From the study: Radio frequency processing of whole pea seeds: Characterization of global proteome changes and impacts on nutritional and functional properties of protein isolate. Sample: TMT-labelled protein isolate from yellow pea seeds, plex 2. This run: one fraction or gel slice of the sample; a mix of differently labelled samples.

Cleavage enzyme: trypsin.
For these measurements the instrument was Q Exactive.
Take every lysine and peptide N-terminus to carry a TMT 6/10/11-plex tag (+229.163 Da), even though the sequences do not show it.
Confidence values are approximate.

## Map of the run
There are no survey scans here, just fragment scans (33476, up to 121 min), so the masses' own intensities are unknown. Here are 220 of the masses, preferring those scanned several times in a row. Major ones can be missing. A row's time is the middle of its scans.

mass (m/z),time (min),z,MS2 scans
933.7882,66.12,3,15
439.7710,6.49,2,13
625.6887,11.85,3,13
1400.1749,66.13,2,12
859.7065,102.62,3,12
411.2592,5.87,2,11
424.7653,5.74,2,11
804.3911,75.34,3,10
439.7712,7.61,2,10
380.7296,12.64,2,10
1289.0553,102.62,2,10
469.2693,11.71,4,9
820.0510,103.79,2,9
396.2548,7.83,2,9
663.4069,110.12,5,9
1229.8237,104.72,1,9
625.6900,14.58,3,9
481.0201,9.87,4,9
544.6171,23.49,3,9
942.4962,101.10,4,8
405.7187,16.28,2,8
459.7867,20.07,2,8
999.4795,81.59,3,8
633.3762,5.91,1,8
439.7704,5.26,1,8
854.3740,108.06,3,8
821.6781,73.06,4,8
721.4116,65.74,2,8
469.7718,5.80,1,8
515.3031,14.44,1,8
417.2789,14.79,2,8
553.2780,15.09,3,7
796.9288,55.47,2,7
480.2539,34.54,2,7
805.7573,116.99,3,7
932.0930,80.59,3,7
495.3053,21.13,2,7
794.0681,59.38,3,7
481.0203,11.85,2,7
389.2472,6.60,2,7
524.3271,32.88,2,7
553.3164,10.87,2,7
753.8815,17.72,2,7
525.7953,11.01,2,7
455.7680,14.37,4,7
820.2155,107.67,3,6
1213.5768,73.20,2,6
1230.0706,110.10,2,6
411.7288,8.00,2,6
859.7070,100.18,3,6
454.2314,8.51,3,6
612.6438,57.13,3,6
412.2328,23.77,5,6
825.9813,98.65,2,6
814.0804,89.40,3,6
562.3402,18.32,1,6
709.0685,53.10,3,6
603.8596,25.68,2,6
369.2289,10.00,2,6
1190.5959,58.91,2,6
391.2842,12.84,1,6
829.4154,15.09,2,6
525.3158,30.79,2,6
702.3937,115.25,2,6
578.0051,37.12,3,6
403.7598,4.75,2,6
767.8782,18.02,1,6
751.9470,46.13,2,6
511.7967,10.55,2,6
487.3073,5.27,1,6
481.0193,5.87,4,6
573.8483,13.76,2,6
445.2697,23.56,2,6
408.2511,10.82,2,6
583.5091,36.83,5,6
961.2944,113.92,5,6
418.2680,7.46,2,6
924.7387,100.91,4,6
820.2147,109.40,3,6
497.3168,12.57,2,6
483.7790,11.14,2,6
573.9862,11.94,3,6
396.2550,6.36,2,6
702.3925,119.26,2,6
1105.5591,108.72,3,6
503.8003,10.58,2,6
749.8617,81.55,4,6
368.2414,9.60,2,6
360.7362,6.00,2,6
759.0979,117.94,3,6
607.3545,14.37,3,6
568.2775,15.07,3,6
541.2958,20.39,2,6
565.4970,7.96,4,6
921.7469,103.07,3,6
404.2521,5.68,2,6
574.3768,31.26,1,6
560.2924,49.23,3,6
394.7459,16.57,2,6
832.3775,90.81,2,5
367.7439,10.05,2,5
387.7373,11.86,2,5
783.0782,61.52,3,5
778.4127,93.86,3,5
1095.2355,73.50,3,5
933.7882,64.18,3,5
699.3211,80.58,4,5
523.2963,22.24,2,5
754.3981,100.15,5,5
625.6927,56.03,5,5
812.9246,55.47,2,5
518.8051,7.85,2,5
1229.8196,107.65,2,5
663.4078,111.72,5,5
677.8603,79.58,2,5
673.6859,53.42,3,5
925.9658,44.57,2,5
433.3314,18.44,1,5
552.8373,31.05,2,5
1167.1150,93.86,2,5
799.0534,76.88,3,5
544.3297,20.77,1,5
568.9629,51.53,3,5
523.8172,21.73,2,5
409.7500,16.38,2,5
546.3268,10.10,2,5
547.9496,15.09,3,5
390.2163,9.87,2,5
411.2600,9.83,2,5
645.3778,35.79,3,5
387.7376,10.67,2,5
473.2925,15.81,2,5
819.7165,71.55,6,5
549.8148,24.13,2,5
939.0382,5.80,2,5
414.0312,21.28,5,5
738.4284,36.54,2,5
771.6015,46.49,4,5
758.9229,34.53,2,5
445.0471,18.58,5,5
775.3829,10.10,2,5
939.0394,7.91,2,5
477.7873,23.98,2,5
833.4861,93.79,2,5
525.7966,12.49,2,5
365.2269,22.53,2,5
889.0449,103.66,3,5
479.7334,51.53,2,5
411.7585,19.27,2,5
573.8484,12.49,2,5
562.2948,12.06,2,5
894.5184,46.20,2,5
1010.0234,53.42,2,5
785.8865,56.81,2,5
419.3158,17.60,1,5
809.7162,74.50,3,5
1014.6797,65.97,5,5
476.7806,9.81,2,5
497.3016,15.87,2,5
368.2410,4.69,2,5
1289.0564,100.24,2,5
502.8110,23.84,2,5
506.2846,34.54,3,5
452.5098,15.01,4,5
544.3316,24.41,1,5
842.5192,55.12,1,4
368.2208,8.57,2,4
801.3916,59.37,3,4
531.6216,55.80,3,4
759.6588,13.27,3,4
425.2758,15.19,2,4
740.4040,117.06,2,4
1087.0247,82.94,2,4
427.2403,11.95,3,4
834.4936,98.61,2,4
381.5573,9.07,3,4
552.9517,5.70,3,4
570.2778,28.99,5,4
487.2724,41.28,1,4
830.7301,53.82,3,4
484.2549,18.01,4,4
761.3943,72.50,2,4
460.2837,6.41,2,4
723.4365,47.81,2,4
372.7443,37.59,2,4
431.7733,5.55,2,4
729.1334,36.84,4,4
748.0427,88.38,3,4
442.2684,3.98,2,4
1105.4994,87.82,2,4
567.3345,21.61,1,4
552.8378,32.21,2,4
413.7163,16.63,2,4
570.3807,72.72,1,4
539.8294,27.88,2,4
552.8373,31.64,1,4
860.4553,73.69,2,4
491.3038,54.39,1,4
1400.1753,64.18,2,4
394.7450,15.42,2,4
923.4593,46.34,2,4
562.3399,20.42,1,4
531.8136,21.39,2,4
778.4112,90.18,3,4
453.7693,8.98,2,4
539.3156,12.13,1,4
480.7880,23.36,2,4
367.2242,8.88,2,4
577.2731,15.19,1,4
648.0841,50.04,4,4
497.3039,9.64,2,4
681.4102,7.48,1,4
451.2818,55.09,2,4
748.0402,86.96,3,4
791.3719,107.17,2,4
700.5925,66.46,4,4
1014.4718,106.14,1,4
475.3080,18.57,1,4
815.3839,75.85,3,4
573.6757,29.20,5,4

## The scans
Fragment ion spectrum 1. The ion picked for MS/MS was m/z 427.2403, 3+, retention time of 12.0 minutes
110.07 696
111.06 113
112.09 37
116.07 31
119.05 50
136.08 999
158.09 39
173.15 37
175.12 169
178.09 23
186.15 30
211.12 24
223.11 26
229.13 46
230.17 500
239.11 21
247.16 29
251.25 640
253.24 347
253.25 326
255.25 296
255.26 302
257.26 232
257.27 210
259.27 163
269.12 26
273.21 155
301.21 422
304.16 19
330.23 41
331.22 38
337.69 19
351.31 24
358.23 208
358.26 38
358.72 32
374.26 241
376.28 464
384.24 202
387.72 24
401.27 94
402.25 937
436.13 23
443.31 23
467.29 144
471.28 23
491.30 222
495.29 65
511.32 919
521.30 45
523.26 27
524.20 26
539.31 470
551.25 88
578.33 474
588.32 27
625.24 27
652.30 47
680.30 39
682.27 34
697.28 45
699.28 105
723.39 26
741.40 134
Rank 1: ATHYSDK
Posterior probability: 0.99
Marked peaks:
110.07 imm H
136.08 imm Y
211.12 int TH-CO
230.17 whole tag
239.11 int TH
273.21 a(1)
301.21 b(1)
358.26 y(1)-H2O
374.26 a(2)
376.28 y(1)
384.24 b(2)-H2O
402.25 b(2)
491.30 y(2)
511.32 a(3)
521.30 b(3)-H2O
539.31 b(3)
578.33 y(3)
723.39 y(4)-H2O
741.40 y(4)

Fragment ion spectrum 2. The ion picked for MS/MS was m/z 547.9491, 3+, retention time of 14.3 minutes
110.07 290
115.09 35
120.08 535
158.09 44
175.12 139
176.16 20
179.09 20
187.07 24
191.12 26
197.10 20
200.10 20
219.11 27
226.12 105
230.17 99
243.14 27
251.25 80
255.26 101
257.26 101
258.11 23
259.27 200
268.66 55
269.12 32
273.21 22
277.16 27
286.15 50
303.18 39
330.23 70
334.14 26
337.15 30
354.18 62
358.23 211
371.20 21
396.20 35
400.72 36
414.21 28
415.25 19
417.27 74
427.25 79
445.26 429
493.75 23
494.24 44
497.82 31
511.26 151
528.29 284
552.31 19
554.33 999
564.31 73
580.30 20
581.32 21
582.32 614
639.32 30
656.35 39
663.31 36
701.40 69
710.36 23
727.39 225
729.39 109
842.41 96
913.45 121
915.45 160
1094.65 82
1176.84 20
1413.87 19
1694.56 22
Rank 1: QSHFADAQPQQR
Posterior probability: 0.99
Marked peaks:
110.07 imm H
120.08 imm F
158.09 y(1)-NH3
175.12 y(1)
187.07 int AD
191.12 int FA-CO
200.10 int AQ
219.11 int FA
226.12 int QP
230.17 whole tag
258.11 int ADA
286.15 y(2)-NH3
303.18 y(2)
330.23 a(1)
334.14 int FAD
354.18 y(9)(3+)
358.23 b(1)
400.72 b(5)(2+)
414.21 y(3)-NH3
417.27 a(2)
427.25 b(2)-H2O
445.26 b(2)
493.75 b(7)(2+)
511.26 y(4)-NH3
528.29 y(4)
554.33 a(3)
564.31 b(3)-H2O
582.32 b(3)
639.32 y(5)-NH3
656.35 y(5)
710.36 y(6)-NH3
727.39 y(6)
729.39 b(4)
842.41 y(7)
913.45 y(8)
915.45 b(6)

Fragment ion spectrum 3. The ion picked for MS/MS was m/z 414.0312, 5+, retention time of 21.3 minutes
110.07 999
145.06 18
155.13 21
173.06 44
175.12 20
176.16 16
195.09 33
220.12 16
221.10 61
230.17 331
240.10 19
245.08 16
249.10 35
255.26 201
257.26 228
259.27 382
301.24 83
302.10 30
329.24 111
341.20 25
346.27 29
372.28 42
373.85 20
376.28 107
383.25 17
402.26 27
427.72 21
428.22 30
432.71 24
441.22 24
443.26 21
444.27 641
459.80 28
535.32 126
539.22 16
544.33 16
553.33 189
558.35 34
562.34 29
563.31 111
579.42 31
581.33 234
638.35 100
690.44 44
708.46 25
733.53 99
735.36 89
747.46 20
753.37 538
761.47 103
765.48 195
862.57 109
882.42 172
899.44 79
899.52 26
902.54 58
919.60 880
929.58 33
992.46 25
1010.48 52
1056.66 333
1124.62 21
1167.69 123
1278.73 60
Rank 1: VDHGDEQHGEKK
Posterior probability: 0.99
Marked peaks:
110.07 imm H
145.06 int GD-CO
173.06 int GD
195.09 int HG
230.17 whole tag
245.08 int DE
301.24 a(1)
302.10 int GDE
329.24 b(1)
376.28 y(1)
432.71 b(6)-H2O(2+)
444.27 b(2)
544.33 int GEK
553.33 a(3)
563.31 b(3)-H2O
581.33 b(3)
638.35 b(4)
733.53 y(2)
735.36 b(5)-H2O
753.37 b(5)
862.57 y(3)
882.42 b(6)
919.60 y(4)
992.46 b(7)-H2O
1010.48 b(7)
1056.66 y(5)
1167.69 y(6)-NH3

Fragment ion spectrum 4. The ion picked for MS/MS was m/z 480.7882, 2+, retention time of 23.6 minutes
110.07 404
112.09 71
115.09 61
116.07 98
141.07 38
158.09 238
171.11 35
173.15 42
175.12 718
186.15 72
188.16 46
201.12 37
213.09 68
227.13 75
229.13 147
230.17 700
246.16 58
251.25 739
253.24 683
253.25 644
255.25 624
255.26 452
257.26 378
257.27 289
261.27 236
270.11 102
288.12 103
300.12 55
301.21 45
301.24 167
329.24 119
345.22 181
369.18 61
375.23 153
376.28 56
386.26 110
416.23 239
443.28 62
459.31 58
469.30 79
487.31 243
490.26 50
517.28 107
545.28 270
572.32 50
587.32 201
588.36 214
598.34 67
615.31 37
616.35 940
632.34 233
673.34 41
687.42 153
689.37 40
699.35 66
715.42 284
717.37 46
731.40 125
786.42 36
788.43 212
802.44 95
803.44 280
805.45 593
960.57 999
Rank 1: VGTEVAR
Posterior probability: 0.99
Marked peaks:
112.09 imm R-NH3
158.09 y(1)-NH3
175.12 y(1)
229.13 y(2)-NH3
230.17 whole tag
246.16 y(2)
270.11 int GTE-H2O
288.12 int GTE
301.24 a(1)
329.24 b(1)
345.22 y(3)
386.26 b(2)
459.31 a(3)
469.30 b(3)-H2O
487.31 b(3)
588.36 a(4)
598.34 b(4)-H2O
615.31 y(6)-NH3
616.35 b(4)
632.34 y(6)
687.42 a(5)
715.42 b(5)
960.57 parent

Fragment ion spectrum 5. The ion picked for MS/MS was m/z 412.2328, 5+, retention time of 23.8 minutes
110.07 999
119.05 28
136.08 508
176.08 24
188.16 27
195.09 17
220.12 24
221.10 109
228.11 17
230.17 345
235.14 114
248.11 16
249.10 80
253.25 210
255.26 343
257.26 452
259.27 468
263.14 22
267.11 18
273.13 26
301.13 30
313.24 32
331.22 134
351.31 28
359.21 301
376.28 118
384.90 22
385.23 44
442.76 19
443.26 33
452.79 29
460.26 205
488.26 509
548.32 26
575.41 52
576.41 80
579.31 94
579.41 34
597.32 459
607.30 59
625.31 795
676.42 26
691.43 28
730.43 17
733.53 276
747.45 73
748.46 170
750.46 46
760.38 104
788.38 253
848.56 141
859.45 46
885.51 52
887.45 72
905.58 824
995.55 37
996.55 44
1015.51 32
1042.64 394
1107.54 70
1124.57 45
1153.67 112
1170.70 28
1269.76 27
Rank 1: EEHYVQHGDKK
Posterior probability: 0.99
Marked peaks:
110.07 imm H
136.08 imm Y
195.09 int HG
230.17 whole tag
235.14 int YV-CO
249.10 int EH-H2O
263.14 int YV
267.11 int EH
273.13 int HY-CO
301.13 int HY
331.22 a(1)
359.21 b(1)
376.28 y(1)
460.26 a(2)
488.26 b(2)
597.32 a(3)
607.30 b(3)-H2O
625.31 b(3)
733.53 y(2)
760.38 a(4)
788.38 b(4)
848.56 y(3)
859.45 a(5)
887.45 b(5)
905.58 y(4)
1015.51 b(6)
1042.64 y(5)
1153.67 y(6)-NH3
1170.70 y(6)
1269.76 y(7)

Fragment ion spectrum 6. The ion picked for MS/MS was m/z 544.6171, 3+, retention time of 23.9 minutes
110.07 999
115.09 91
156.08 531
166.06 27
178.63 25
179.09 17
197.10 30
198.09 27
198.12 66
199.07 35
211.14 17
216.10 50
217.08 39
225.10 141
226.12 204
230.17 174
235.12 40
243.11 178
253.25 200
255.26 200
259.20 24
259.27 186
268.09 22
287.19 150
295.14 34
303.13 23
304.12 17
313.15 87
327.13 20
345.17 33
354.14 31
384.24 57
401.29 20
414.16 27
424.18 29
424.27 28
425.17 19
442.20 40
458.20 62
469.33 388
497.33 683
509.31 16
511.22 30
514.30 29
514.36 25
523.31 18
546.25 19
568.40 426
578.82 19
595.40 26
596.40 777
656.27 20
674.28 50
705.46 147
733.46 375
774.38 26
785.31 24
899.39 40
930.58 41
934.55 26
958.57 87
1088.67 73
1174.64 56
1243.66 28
Rank 1: GPLVHPQSQ[Deamidated]SQSH
Posterior probability: 0.99
Marked peaks:
110.07 imm H
156.08 y(1)
198.09 int QS-H2O
198.12 int PQ-CO
199.07 int SQ[Deamidated]-H2O
211.14 int PL
216.10 int QS
217.08 int SQ[Deamidated]
225.10 y(2)-H2O
226.12 int PQ
230.17 whole tag
235.12 int HP
243.11 y(2)
259.20 a(1)
287.19 b(1)
295.14 int PQS-H2O
303.13 int SQS
304.12 int SQ[Deamidated]S
313.15 int PQS
354.14 y(3)-NH3
384.24 b(2)
442.20 int PQSQ[Deamidated]
458.20 y(4)
469.33 a(3)
497.33 b(3)
514.30 b(8)-H2O(2+)
523.31 b(8)(2+)
568.40 a(4)
578.82 b(9)-H2O(2+)
596.40 b(4)
656.27 y(6)-H2O
674.28 y(6)
705.46 a(5)
733.46 b(5)
785.31 y(7)-NH3
899.39 y(8)
930.58 a(7)
958.57 b(7)
1174.64 b(9)
1243.66 b(10)-H2O

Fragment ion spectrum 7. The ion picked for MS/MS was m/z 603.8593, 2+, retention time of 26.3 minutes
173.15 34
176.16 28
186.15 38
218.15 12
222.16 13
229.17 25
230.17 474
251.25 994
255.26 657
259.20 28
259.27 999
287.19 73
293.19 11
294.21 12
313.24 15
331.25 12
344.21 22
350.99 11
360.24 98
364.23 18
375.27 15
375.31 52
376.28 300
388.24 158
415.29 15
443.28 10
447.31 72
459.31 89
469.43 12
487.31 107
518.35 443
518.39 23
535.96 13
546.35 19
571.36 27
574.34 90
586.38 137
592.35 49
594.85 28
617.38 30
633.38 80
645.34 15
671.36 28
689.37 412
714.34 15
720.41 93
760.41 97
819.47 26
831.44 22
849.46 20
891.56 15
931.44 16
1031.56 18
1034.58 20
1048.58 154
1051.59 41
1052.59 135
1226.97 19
Rank 1: GTVSN[Deamidated]AAK
Posterior probability: 0.99
Marked peaks:
230.17 whole tag
259.20 a(1)
287.19 b(1)
360.24 a(2)
376.28 y(1)
388.24 b(2)
447.31 y(2)
459.31 a(3)
487.31 b(3)
518.35 y(3)
546.35 a(4)
574.34 b(4)
594.85 parent-H2O(2+)
633.38 y(4)
671.36 b(5)-H2O
689.37 b(5)
720.41 y(5)
760.41 b(6)
819.47 y(6)
831.44 b(7)

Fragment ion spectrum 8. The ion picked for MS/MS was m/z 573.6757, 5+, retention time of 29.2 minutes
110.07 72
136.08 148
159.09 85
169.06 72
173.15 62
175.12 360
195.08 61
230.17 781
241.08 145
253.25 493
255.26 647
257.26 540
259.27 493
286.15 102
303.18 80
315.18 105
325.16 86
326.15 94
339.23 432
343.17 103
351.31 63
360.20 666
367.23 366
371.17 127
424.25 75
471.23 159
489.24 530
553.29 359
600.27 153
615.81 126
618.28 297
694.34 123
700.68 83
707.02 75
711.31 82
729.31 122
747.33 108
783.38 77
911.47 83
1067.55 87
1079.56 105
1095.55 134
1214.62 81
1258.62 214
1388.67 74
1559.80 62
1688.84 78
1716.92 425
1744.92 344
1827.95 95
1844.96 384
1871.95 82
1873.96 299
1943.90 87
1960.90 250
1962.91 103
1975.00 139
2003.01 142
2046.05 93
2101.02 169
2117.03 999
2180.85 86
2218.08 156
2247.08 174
Rank 1: HGEW[Oxidation]RPSYEKEEDEEEGQR
Posterior probability: 0.65
Next best: HGEWRP[Oxidation]SYEKEEDEEEGQR (confidence 0.05)
The doubt is over which residue is modified.
Marked peaks (best match):
110.07 imm H
136.08 imm Y
159.09 imm W
175.12 y(1)
230.17 whole tag
286.15 y(2)-NH3
303.18 y(2)
339.23 a(1)
343.17 y(3)-NH3
360.20 y(3)
367.23 b(1)
424.25 b(2)
471.23 y(4)-H2O
489.24 y(4)
553.29 b(3)
600.27 y(5)-H2O
618.28 y(5)
694.34 b(9)(2+)
729.31 y(6)-H2O
747.33 y(6)
911.47 b(5)
1067.55 a(7)
1095.55 b(7)
1258.62 b(8)
1716.92 a(10)
1744.92 b(10)
1873.96 b(11)
1975.00 a(12)
2003.01 b(12)
2101.02 b(13)-NH3
2247.08 b(14)

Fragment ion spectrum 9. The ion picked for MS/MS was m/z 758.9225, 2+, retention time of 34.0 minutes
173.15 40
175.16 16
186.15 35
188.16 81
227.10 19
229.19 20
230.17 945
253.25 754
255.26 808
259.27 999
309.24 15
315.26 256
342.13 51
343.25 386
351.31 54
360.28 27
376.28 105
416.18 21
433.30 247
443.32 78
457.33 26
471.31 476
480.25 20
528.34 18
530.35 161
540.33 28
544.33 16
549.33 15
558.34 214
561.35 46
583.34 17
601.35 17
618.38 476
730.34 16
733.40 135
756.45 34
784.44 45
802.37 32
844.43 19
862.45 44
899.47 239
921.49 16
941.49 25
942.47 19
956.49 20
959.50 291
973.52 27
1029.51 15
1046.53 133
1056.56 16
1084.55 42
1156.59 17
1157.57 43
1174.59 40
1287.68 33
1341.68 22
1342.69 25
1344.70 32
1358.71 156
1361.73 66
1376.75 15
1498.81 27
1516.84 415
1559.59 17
Rank 1: LQSPEDGQGK
Posterior probability: 0.99
Marked peaks:
227.10 int PE
230.17 whole tag
315.26 a(1)
342.13 int PED
343.25 b(1)
376.28 y(1)
433.30 y(2)
443.32 a(2)
471.31 b(2)
480.25 y(7)(2+)
530.35 a(3)
540.33 b(3)-H2O
544.33 y(3)-NH3
558.34 b(3)
561.35 y(3)
601.35 y(4)-NH3
618.38 y(4)
733.40 y(5)
756.45 a(5)
784.44 b(5)
844.43 y(6)-H2O
862.45 y(6)
899.47 b(6)
941.49 y(7)-H2O
942.47 y(7)-NH3
956.49 b(7)
959.50 y(7)
1029.51 y(8)-NH3
1046.53 y(8)
1056.56 a(8)
1084.55 b(8)
1156.59 y(9)-H2O
1157.57 y(9)-NH3
1174.59 y(9)
1516.84 parent

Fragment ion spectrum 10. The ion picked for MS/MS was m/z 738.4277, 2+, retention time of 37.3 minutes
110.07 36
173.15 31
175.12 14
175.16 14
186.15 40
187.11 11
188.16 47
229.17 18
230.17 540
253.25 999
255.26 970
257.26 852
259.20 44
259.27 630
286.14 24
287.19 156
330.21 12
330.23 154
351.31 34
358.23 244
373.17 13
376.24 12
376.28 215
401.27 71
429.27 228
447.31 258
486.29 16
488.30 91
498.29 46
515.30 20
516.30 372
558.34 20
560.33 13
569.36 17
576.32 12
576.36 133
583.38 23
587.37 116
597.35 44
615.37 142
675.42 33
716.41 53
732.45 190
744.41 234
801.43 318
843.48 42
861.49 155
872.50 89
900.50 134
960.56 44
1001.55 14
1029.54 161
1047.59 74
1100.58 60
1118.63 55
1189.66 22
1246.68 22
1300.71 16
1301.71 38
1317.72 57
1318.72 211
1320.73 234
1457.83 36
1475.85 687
Rank 1: GAASVEGVEAK
Posterior probability: 0.99
Marked peaks:
230.17 whole tag
259.20 a(1)
286.14 int VEG
287.19 b(1)
330.23 a(2)
358.23 b(2)
373.17 int SVEG
376.28 y(1)
401.27 a(3)
429.27 b(3)
447.31 y(2)
488.30 a(4)
498.29 b(4)-H2O
515.30 y(8)-H2O(2+)
516.30 b(4)
558.34 y(3)-H2O
576.36 y(3)
587.37 a(5)
597.35 b(5)-H2O
615.37 b(5)
675.42 y(4)
716.41 a(6)
732.45 y(5)
744.41 b(6)
801.43 b(7)
843.48 y(6)-H2O
861.49 y(6)
872.50 a(8)
900.50 b(8)
960.56 y(7)
1001.55 a(9)
1029.54 b(9)
1047.59 y(8)
1100.58 b(10)
1118.63 y(9)
1189.66 y(10)
1475.85 parent

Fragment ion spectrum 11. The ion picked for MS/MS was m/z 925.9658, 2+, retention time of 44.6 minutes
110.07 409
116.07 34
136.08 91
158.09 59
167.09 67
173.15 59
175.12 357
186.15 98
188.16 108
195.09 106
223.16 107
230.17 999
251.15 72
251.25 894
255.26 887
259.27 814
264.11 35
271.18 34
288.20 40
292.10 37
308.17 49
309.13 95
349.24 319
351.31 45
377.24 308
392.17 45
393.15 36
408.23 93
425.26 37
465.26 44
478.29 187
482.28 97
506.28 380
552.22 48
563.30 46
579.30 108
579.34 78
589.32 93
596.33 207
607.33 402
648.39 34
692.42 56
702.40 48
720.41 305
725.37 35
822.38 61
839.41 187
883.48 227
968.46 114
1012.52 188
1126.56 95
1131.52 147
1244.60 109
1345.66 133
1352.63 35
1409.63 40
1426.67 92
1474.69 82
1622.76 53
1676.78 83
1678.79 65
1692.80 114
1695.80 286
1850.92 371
Rank 1: FQ[Deamidated]TLYENENGHIR
Posterior probability: 0.99
Marked peaks:
110.07 imm H
136.08 imm Y
158.09 y(1)-NH3
167.09 int GH-CO
175.12 y(1)
195.09 int GH
223.16 int HI-CO
230.17 whole tag
251.15 int HI
271.18 y(2)-NH3
288.20 y(2)
308.17 int GHI
309.13 int NGH
349.24 a(1)
377.24 b(1)
408.23 y(3)-NH3
425.26 y(3)
465.26 y(4)-NH3
478.29 a(2)
482.28 y(4)
506.28 b(2)
579.30 y(5)-NH3
579.34 a(3)
589.32 b(3)-H2O
596.33 y(5)
607.33 b(3)
692.42 a(4)
702.40 b(4)-H2O
720.41 b(4)
725.37 y(6)
822.38 y(7)-NH3
839.41 y(7)
883.48 b(5)
968.46 y(8)
1012.52 b(6)
1126.56 b(7)
1131.52 y(9)
1244.60 y(10)
1345.66 y(11)
1409.63 b(10)-NH3
1426.67 b(10)
1474.69 y(12)
1850.92 parent

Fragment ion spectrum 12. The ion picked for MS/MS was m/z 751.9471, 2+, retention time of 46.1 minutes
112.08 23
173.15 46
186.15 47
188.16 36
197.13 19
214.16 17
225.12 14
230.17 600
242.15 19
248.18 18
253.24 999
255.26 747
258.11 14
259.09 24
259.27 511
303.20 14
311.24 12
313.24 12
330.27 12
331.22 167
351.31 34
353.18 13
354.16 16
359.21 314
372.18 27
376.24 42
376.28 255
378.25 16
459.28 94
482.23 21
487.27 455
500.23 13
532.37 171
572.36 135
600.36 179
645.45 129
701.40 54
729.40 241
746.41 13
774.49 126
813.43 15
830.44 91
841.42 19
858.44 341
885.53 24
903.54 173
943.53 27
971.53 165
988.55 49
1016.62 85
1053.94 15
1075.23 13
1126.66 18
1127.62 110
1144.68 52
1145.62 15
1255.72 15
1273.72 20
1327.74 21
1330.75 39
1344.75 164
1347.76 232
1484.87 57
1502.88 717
Rank 1: EQIEELRK
Posterior probability: 0.90
Marked peaks:
230.17 whole tag
331.22 a(1)
354.16 int IEE-H2O
359.21 b(1)
372.18 int IEE
376.28 y(1)
459.28 a(2)
487.27 b(2)
500.23 int QIEE
572.36 a(3)
600.36 b(3)
645.45 y(3)
701.40 a(4)
729.40 b(4)
774.49 y(4)
830.44 a(5)
841.42 b(5)-NH3
858.44 b(5)
885.53 y(5)-H2O
903.54 y(5)
943.53 a(6)
971.53 b(6)
1016.62 y(6)
1126.66 y(7)-H2O
1127.62 b(7)
1144.68 y(7)
1502.88 parent

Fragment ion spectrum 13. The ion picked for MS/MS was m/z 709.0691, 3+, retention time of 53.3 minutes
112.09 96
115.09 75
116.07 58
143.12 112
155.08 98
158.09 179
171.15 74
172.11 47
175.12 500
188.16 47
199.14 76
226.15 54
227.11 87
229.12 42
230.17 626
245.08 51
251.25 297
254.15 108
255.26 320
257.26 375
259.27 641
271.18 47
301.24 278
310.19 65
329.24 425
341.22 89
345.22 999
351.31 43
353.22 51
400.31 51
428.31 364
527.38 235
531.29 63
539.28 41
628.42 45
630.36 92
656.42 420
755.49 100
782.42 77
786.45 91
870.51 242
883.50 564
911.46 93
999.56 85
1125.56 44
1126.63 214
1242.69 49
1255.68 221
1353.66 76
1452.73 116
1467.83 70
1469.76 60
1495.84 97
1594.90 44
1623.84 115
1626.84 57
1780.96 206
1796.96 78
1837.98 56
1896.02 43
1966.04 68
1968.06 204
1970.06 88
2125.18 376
Rank 1: VVVEVDESRPGVVADGLR
Posterior probability: 0.99
Marked peaks:
112.09 imm R-NH3
155.08 int PG
158.09 y(1)-NH3
171.15 int VV-CO
175.12 y(1)
199.14 int VV
229.12 int VE
230.17 whole tag
245.08 int DE
254.15 int PGV
271.18 y(2)-NH3
301.24 a(1)
329.24 b(1)
345.22 y(3)
353.22 int PGVV
400.31 a(2)
428.31 b(2)
527.38 b(3)
531.29 y(5)
539.28 int PGVVAD
628.42 a(4)
630.36 y(6)
656.42 b(4)
755.49 b(5)
786.45 y(8)
870.51 b(6)
883.50 y(9)
999.56 b(7)
1126.63 y(11)
1242.69 b(9)
1255.68 y(12)
1353.66 y(13)-NH3
1467.83 a(12)
1469.76 y(14)
1495.84 b(12)
1594.90 b(13)
1780.96 b(15)
1796.96 y(17)
1837.98 b(16)
2125.18 parent

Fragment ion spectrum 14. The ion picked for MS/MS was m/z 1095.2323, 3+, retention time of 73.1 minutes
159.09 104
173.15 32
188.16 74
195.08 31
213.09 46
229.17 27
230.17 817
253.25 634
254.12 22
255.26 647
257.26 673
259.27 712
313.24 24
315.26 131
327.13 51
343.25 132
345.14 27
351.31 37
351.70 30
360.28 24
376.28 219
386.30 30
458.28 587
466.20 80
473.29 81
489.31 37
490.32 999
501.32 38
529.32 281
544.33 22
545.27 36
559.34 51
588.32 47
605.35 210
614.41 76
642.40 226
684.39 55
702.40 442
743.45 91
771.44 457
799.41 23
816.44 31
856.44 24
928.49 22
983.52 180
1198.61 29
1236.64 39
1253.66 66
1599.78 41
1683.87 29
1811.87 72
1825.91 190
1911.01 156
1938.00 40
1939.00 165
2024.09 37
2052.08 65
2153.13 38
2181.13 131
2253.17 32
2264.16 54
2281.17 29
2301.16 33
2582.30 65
Rank 1: LDALEPDNRIESEGGLIETWNPN[Deamidated]NK
Posterior probability: 0.99
Marked peaks:
159.09 imm W
213.09 int PD
230.17 whole tag
315.26 a(1)
327.13 int PDN
343.25 b(1)
351.70 y(4)(2+)
376.28 y(1)
458.28 b(2)
473.29 y(2)-NH3
490.32 y(2)
501.32 a(3)
529.32 b(3)
588.32 y(3)-NH3
605.35 y(3)
614.41 a(4)
642.40 b(4)
684.39 y(4)-H2O
702.40 y(4)
743.45 a(5)
771.44 b(5)
799.41 y(5)-NH3
816.44 y(5)
856.44 b(13)(2+)
983.52 b(7)
1236.64 b(9)-NH3
1825.91 b(15)
1911.01 a(16)
1939.00 b(16)
2024.09 a(17)
2052.08 b(17)
2153.13 a(18)
2181.13 b(18)
2264.16 b(19)-H2O
2301.16 y(18)
2582.30 b(21)

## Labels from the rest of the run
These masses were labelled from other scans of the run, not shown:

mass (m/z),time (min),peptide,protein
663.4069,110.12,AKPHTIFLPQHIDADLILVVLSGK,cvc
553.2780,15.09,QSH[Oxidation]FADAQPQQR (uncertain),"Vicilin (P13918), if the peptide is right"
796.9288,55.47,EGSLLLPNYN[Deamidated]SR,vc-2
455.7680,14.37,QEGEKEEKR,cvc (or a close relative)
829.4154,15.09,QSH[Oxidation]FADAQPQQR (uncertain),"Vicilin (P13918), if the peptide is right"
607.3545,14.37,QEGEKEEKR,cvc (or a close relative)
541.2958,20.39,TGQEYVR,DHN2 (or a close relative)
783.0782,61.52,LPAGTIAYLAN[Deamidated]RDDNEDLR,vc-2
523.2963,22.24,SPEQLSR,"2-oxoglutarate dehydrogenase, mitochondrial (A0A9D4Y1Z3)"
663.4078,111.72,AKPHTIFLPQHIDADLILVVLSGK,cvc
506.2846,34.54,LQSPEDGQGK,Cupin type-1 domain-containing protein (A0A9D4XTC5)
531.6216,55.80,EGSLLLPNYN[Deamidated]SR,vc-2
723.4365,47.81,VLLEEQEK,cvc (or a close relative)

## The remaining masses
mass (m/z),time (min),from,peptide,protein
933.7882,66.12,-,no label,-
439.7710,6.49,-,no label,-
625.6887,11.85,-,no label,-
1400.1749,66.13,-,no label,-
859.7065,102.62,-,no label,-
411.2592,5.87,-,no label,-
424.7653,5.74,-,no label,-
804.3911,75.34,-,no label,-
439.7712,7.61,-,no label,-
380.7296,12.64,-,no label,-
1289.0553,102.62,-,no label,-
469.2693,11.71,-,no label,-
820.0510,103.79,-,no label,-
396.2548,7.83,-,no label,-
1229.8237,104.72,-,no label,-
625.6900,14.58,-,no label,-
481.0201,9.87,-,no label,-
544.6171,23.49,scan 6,GPLVHPQSQ[Deamidated]SQSH,LEGK
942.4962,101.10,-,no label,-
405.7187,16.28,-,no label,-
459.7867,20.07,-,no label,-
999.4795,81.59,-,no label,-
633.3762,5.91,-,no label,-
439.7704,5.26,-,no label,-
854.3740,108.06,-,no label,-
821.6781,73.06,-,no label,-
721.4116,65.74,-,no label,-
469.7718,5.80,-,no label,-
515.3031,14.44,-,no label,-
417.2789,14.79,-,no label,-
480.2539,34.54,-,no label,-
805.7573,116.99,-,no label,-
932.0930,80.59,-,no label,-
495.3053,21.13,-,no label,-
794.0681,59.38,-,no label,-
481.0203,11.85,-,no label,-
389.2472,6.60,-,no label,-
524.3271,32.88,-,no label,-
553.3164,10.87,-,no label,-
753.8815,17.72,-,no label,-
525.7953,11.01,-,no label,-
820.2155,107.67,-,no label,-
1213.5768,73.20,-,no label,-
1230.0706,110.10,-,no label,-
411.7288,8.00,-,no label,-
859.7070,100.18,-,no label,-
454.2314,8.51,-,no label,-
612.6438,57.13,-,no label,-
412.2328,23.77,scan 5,EEHYVQHGDKK,Dehydrin (A0A9D4YMF5)
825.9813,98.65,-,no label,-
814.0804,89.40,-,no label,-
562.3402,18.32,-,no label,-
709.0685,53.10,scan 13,VVVEVDESRPGVVADGLR,Late embryogenesis abundant protein ECP63-like domain-containing protein (A0A9D4XRX4)
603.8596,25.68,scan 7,GTVSN[Deamidated]AAK,Seed biotin-containing protein SBP65 (A0A9D4X1H4)
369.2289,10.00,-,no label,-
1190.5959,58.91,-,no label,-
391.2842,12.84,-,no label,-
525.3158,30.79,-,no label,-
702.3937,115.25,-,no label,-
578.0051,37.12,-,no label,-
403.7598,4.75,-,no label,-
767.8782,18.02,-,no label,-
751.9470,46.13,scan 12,EQIEELRK,CVCA
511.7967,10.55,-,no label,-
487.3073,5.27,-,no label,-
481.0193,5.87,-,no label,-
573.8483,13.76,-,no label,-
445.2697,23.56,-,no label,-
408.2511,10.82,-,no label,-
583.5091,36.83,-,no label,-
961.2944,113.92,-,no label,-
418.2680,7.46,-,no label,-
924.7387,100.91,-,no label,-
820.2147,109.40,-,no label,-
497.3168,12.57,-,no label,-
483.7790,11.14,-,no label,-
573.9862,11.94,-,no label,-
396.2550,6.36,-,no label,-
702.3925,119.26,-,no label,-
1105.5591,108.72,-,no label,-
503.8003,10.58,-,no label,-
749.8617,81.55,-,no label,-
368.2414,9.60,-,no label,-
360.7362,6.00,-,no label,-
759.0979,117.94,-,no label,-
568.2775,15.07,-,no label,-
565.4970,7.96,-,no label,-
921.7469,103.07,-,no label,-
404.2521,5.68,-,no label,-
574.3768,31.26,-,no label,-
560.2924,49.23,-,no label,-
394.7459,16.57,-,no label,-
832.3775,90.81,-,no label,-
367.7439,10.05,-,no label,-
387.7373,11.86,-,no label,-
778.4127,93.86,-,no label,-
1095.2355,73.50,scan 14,LDALEPDNRIESEGGLIETWNPN[Deamidated]NK,LEGA
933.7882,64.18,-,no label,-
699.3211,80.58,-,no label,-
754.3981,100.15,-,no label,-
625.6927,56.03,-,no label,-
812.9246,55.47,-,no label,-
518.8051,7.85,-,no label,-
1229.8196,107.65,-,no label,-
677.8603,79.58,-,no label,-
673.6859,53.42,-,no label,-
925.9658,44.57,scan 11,FQ[Deamidated]TLYENENGHIR,a variant or close relative of vc-2
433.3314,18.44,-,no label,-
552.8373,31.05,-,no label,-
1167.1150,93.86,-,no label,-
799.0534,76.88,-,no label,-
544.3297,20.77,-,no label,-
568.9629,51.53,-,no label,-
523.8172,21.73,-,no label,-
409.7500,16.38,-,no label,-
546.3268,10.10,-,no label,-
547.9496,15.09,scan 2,QSHFADAQPQQR,Vicilin (P13918)
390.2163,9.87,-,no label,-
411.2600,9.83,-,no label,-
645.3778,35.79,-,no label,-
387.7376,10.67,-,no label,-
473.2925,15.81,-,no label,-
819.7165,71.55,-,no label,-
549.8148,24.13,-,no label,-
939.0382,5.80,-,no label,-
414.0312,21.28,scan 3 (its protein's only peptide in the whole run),VDHGDEQHGEKK,Dhn3 (rests on one peptide)
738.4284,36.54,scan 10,GAASVEGVEAK,NAD(P)H dehydrogenase (quinone) (A0A9D4VPG2)
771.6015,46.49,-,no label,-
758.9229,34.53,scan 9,LQSPEDGQGK,Cupin type-1 domain-containing protein (A0A9D4XTC5)
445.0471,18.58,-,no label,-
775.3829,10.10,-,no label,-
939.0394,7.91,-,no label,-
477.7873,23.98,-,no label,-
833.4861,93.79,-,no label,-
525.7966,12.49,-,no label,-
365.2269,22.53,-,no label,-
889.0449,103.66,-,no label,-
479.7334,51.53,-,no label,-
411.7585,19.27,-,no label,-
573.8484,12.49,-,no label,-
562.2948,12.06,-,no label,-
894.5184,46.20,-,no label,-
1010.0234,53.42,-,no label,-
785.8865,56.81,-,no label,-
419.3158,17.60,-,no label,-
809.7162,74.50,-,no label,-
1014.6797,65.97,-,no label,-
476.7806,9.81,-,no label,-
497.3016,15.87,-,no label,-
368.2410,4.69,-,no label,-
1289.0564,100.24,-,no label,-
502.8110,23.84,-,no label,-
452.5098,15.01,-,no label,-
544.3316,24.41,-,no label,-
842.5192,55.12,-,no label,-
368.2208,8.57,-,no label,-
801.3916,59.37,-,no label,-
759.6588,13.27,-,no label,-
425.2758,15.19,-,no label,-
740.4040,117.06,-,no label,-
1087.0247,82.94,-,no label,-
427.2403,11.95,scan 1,ATHYSDK,Oleosin (A0A9D4Y0S6)
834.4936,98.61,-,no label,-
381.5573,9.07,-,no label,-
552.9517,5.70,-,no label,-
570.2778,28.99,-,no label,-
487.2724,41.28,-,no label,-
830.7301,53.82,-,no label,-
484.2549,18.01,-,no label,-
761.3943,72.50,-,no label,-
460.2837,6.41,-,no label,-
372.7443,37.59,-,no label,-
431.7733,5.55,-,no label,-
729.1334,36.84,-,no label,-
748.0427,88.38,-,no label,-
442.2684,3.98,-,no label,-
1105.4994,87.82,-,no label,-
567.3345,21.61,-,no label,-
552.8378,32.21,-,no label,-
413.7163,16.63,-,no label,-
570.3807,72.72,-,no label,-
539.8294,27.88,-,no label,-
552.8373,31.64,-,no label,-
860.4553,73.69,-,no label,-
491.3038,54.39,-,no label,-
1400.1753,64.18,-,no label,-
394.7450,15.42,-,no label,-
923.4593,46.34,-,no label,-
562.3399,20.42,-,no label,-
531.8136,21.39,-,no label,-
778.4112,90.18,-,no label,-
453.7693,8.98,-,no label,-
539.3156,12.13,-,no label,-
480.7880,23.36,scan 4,VGTEVAR,D-3-phosphoglycerate dehydrogenase (A0A9D4WGM7)
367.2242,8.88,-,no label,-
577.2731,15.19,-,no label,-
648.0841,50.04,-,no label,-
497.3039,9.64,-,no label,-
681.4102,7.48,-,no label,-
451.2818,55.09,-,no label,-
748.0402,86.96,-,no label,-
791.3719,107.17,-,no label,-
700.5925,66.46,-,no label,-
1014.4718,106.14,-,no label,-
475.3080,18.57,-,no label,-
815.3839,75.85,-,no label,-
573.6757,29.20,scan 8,HGEW[Oxidation]RPSYEKEEDEEEGQR (uncertain),"cvc, if the peptide is right"

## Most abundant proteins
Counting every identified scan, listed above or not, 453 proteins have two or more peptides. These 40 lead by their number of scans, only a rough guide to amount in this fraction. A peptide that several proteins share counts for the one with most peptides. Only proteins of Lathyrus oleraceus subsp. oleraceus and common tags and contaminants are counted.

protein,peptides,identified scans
Vicilin (P13918),50,183
"Convicilin (cvc, Q9M3X6)",52,165
"Vicilin 47k (vc-2, D3VNE0)",44,156
"Legumin J (LEGJ, P05692)",39,141
"Legumin A (LEGA, P02857)",34,107
"Cupin type-1 domain-containing protein (KIW84_050650, A0A9D5AEW2)",25,80
"Uncharacterized protein (KIW84_040763, A0A9D5AKI1)",29,65
"Cupin type-1 domain-containing protein (KIW84_032049, A0A9D4XTC5)",21,62
"p54 protein (p54, O49927)",25,61
Albumin-2 (P08688),10,61
"Cupin type-1 domain-containing protein (KIW84_063801, A0A9D4W9W0)",18,57
"Cupin type-1 domain-containing protein (KIW84_024656, A0A9D5BCZ9)",23,53
"Dehydrin DHN2 (DHN2, P28640)",21,49
"Seed linoleate 9S-lipoxygenase-3 (LOX1.3, P09918)",18,45
"Seed biotin-containing protein SBP65 (KIW84_057599, A0A9D4X1H4)",21,44
"Late embryogenesis abundant protein ECP63-like domain-containing protein (KIW84_031478, A0A9D4XRX4)",19,44
"Seed linoleate 9S-lipoxygenase-2 (LOX1.2, P14856)",16,40
"Cupin type-1 domain-containing protein (KIW84_056028, A0A9D4X1R0)",17,39
"Seed biotin-containing protein SBP65 (SBP65, Q41060)",18,34
"Late embryogenesis abundant protein ECP63-like domain-containing protein (KIW84_062107, A0A9D5A5D8)",17,33
"Dehydrin (KIW84_011009, A0A9D4YMF5)",17,33
"Protein disulfide-isomerase (KIW84_052612, A0A9D4WP68)",15,32
"Legumin A2 (LEGA2, P15838)",13,30
"NADPH-dependent aldehyde reductase 1 (KIW84_040221, A0A9D4X4R2)",12,28
"Uncharacterized protein (KIW84_074098, A0A9D4VSV0)",19,24
"Poly [ADP-ribose] polymerase (KIW84_074439, A0A9D4VTX5)",12,23
"Cupin type-1 domain-containing protein (KIW84_061704, A0A9D4W4Y0)",15,22
"NADPH-dependent aldehyde reductase 1 (KIW84_030484, A0A9D4XPH4)",9,22
"Pre-tRNA nuclear export protein (KIW84_010203, A0A9D5BB72)",11,21
14-3-3-like protein (P46266),10,21
"Heat shock protein hsp70 (hsp70, Q40980)",9,21
"Annexin (KIW84_056064, A0A9D4WX61)",13,20
"Convicilin (CVCA, P13915)",7,20
"Glyceraldehyde-3-phosphate dehydrogenase, cytosolic (GAPC1, P34922)",8,19
"thioredoxin-dependent peroxiredoxin (KIW84_072235, A0A9D4ZWX1)",5,19
"Keratin, type II cytoskeletal 1 (KRT1, P04264, Homo sapiens), a common contaminant",13,18
Alcohol dehydrogenase 1 (P12886),9,18
"Luminal-binding protein 4 (KIW84_070671, A0A9D4ZUR5)",11,17
"Uncharacterized protein (KIW84_015425, A0A9D5BQR4)",11,17
"Histidine kinase/HSP90-like ATPase domain-containing protein (KIW84_054678, A0A9D5AIS4)",9,16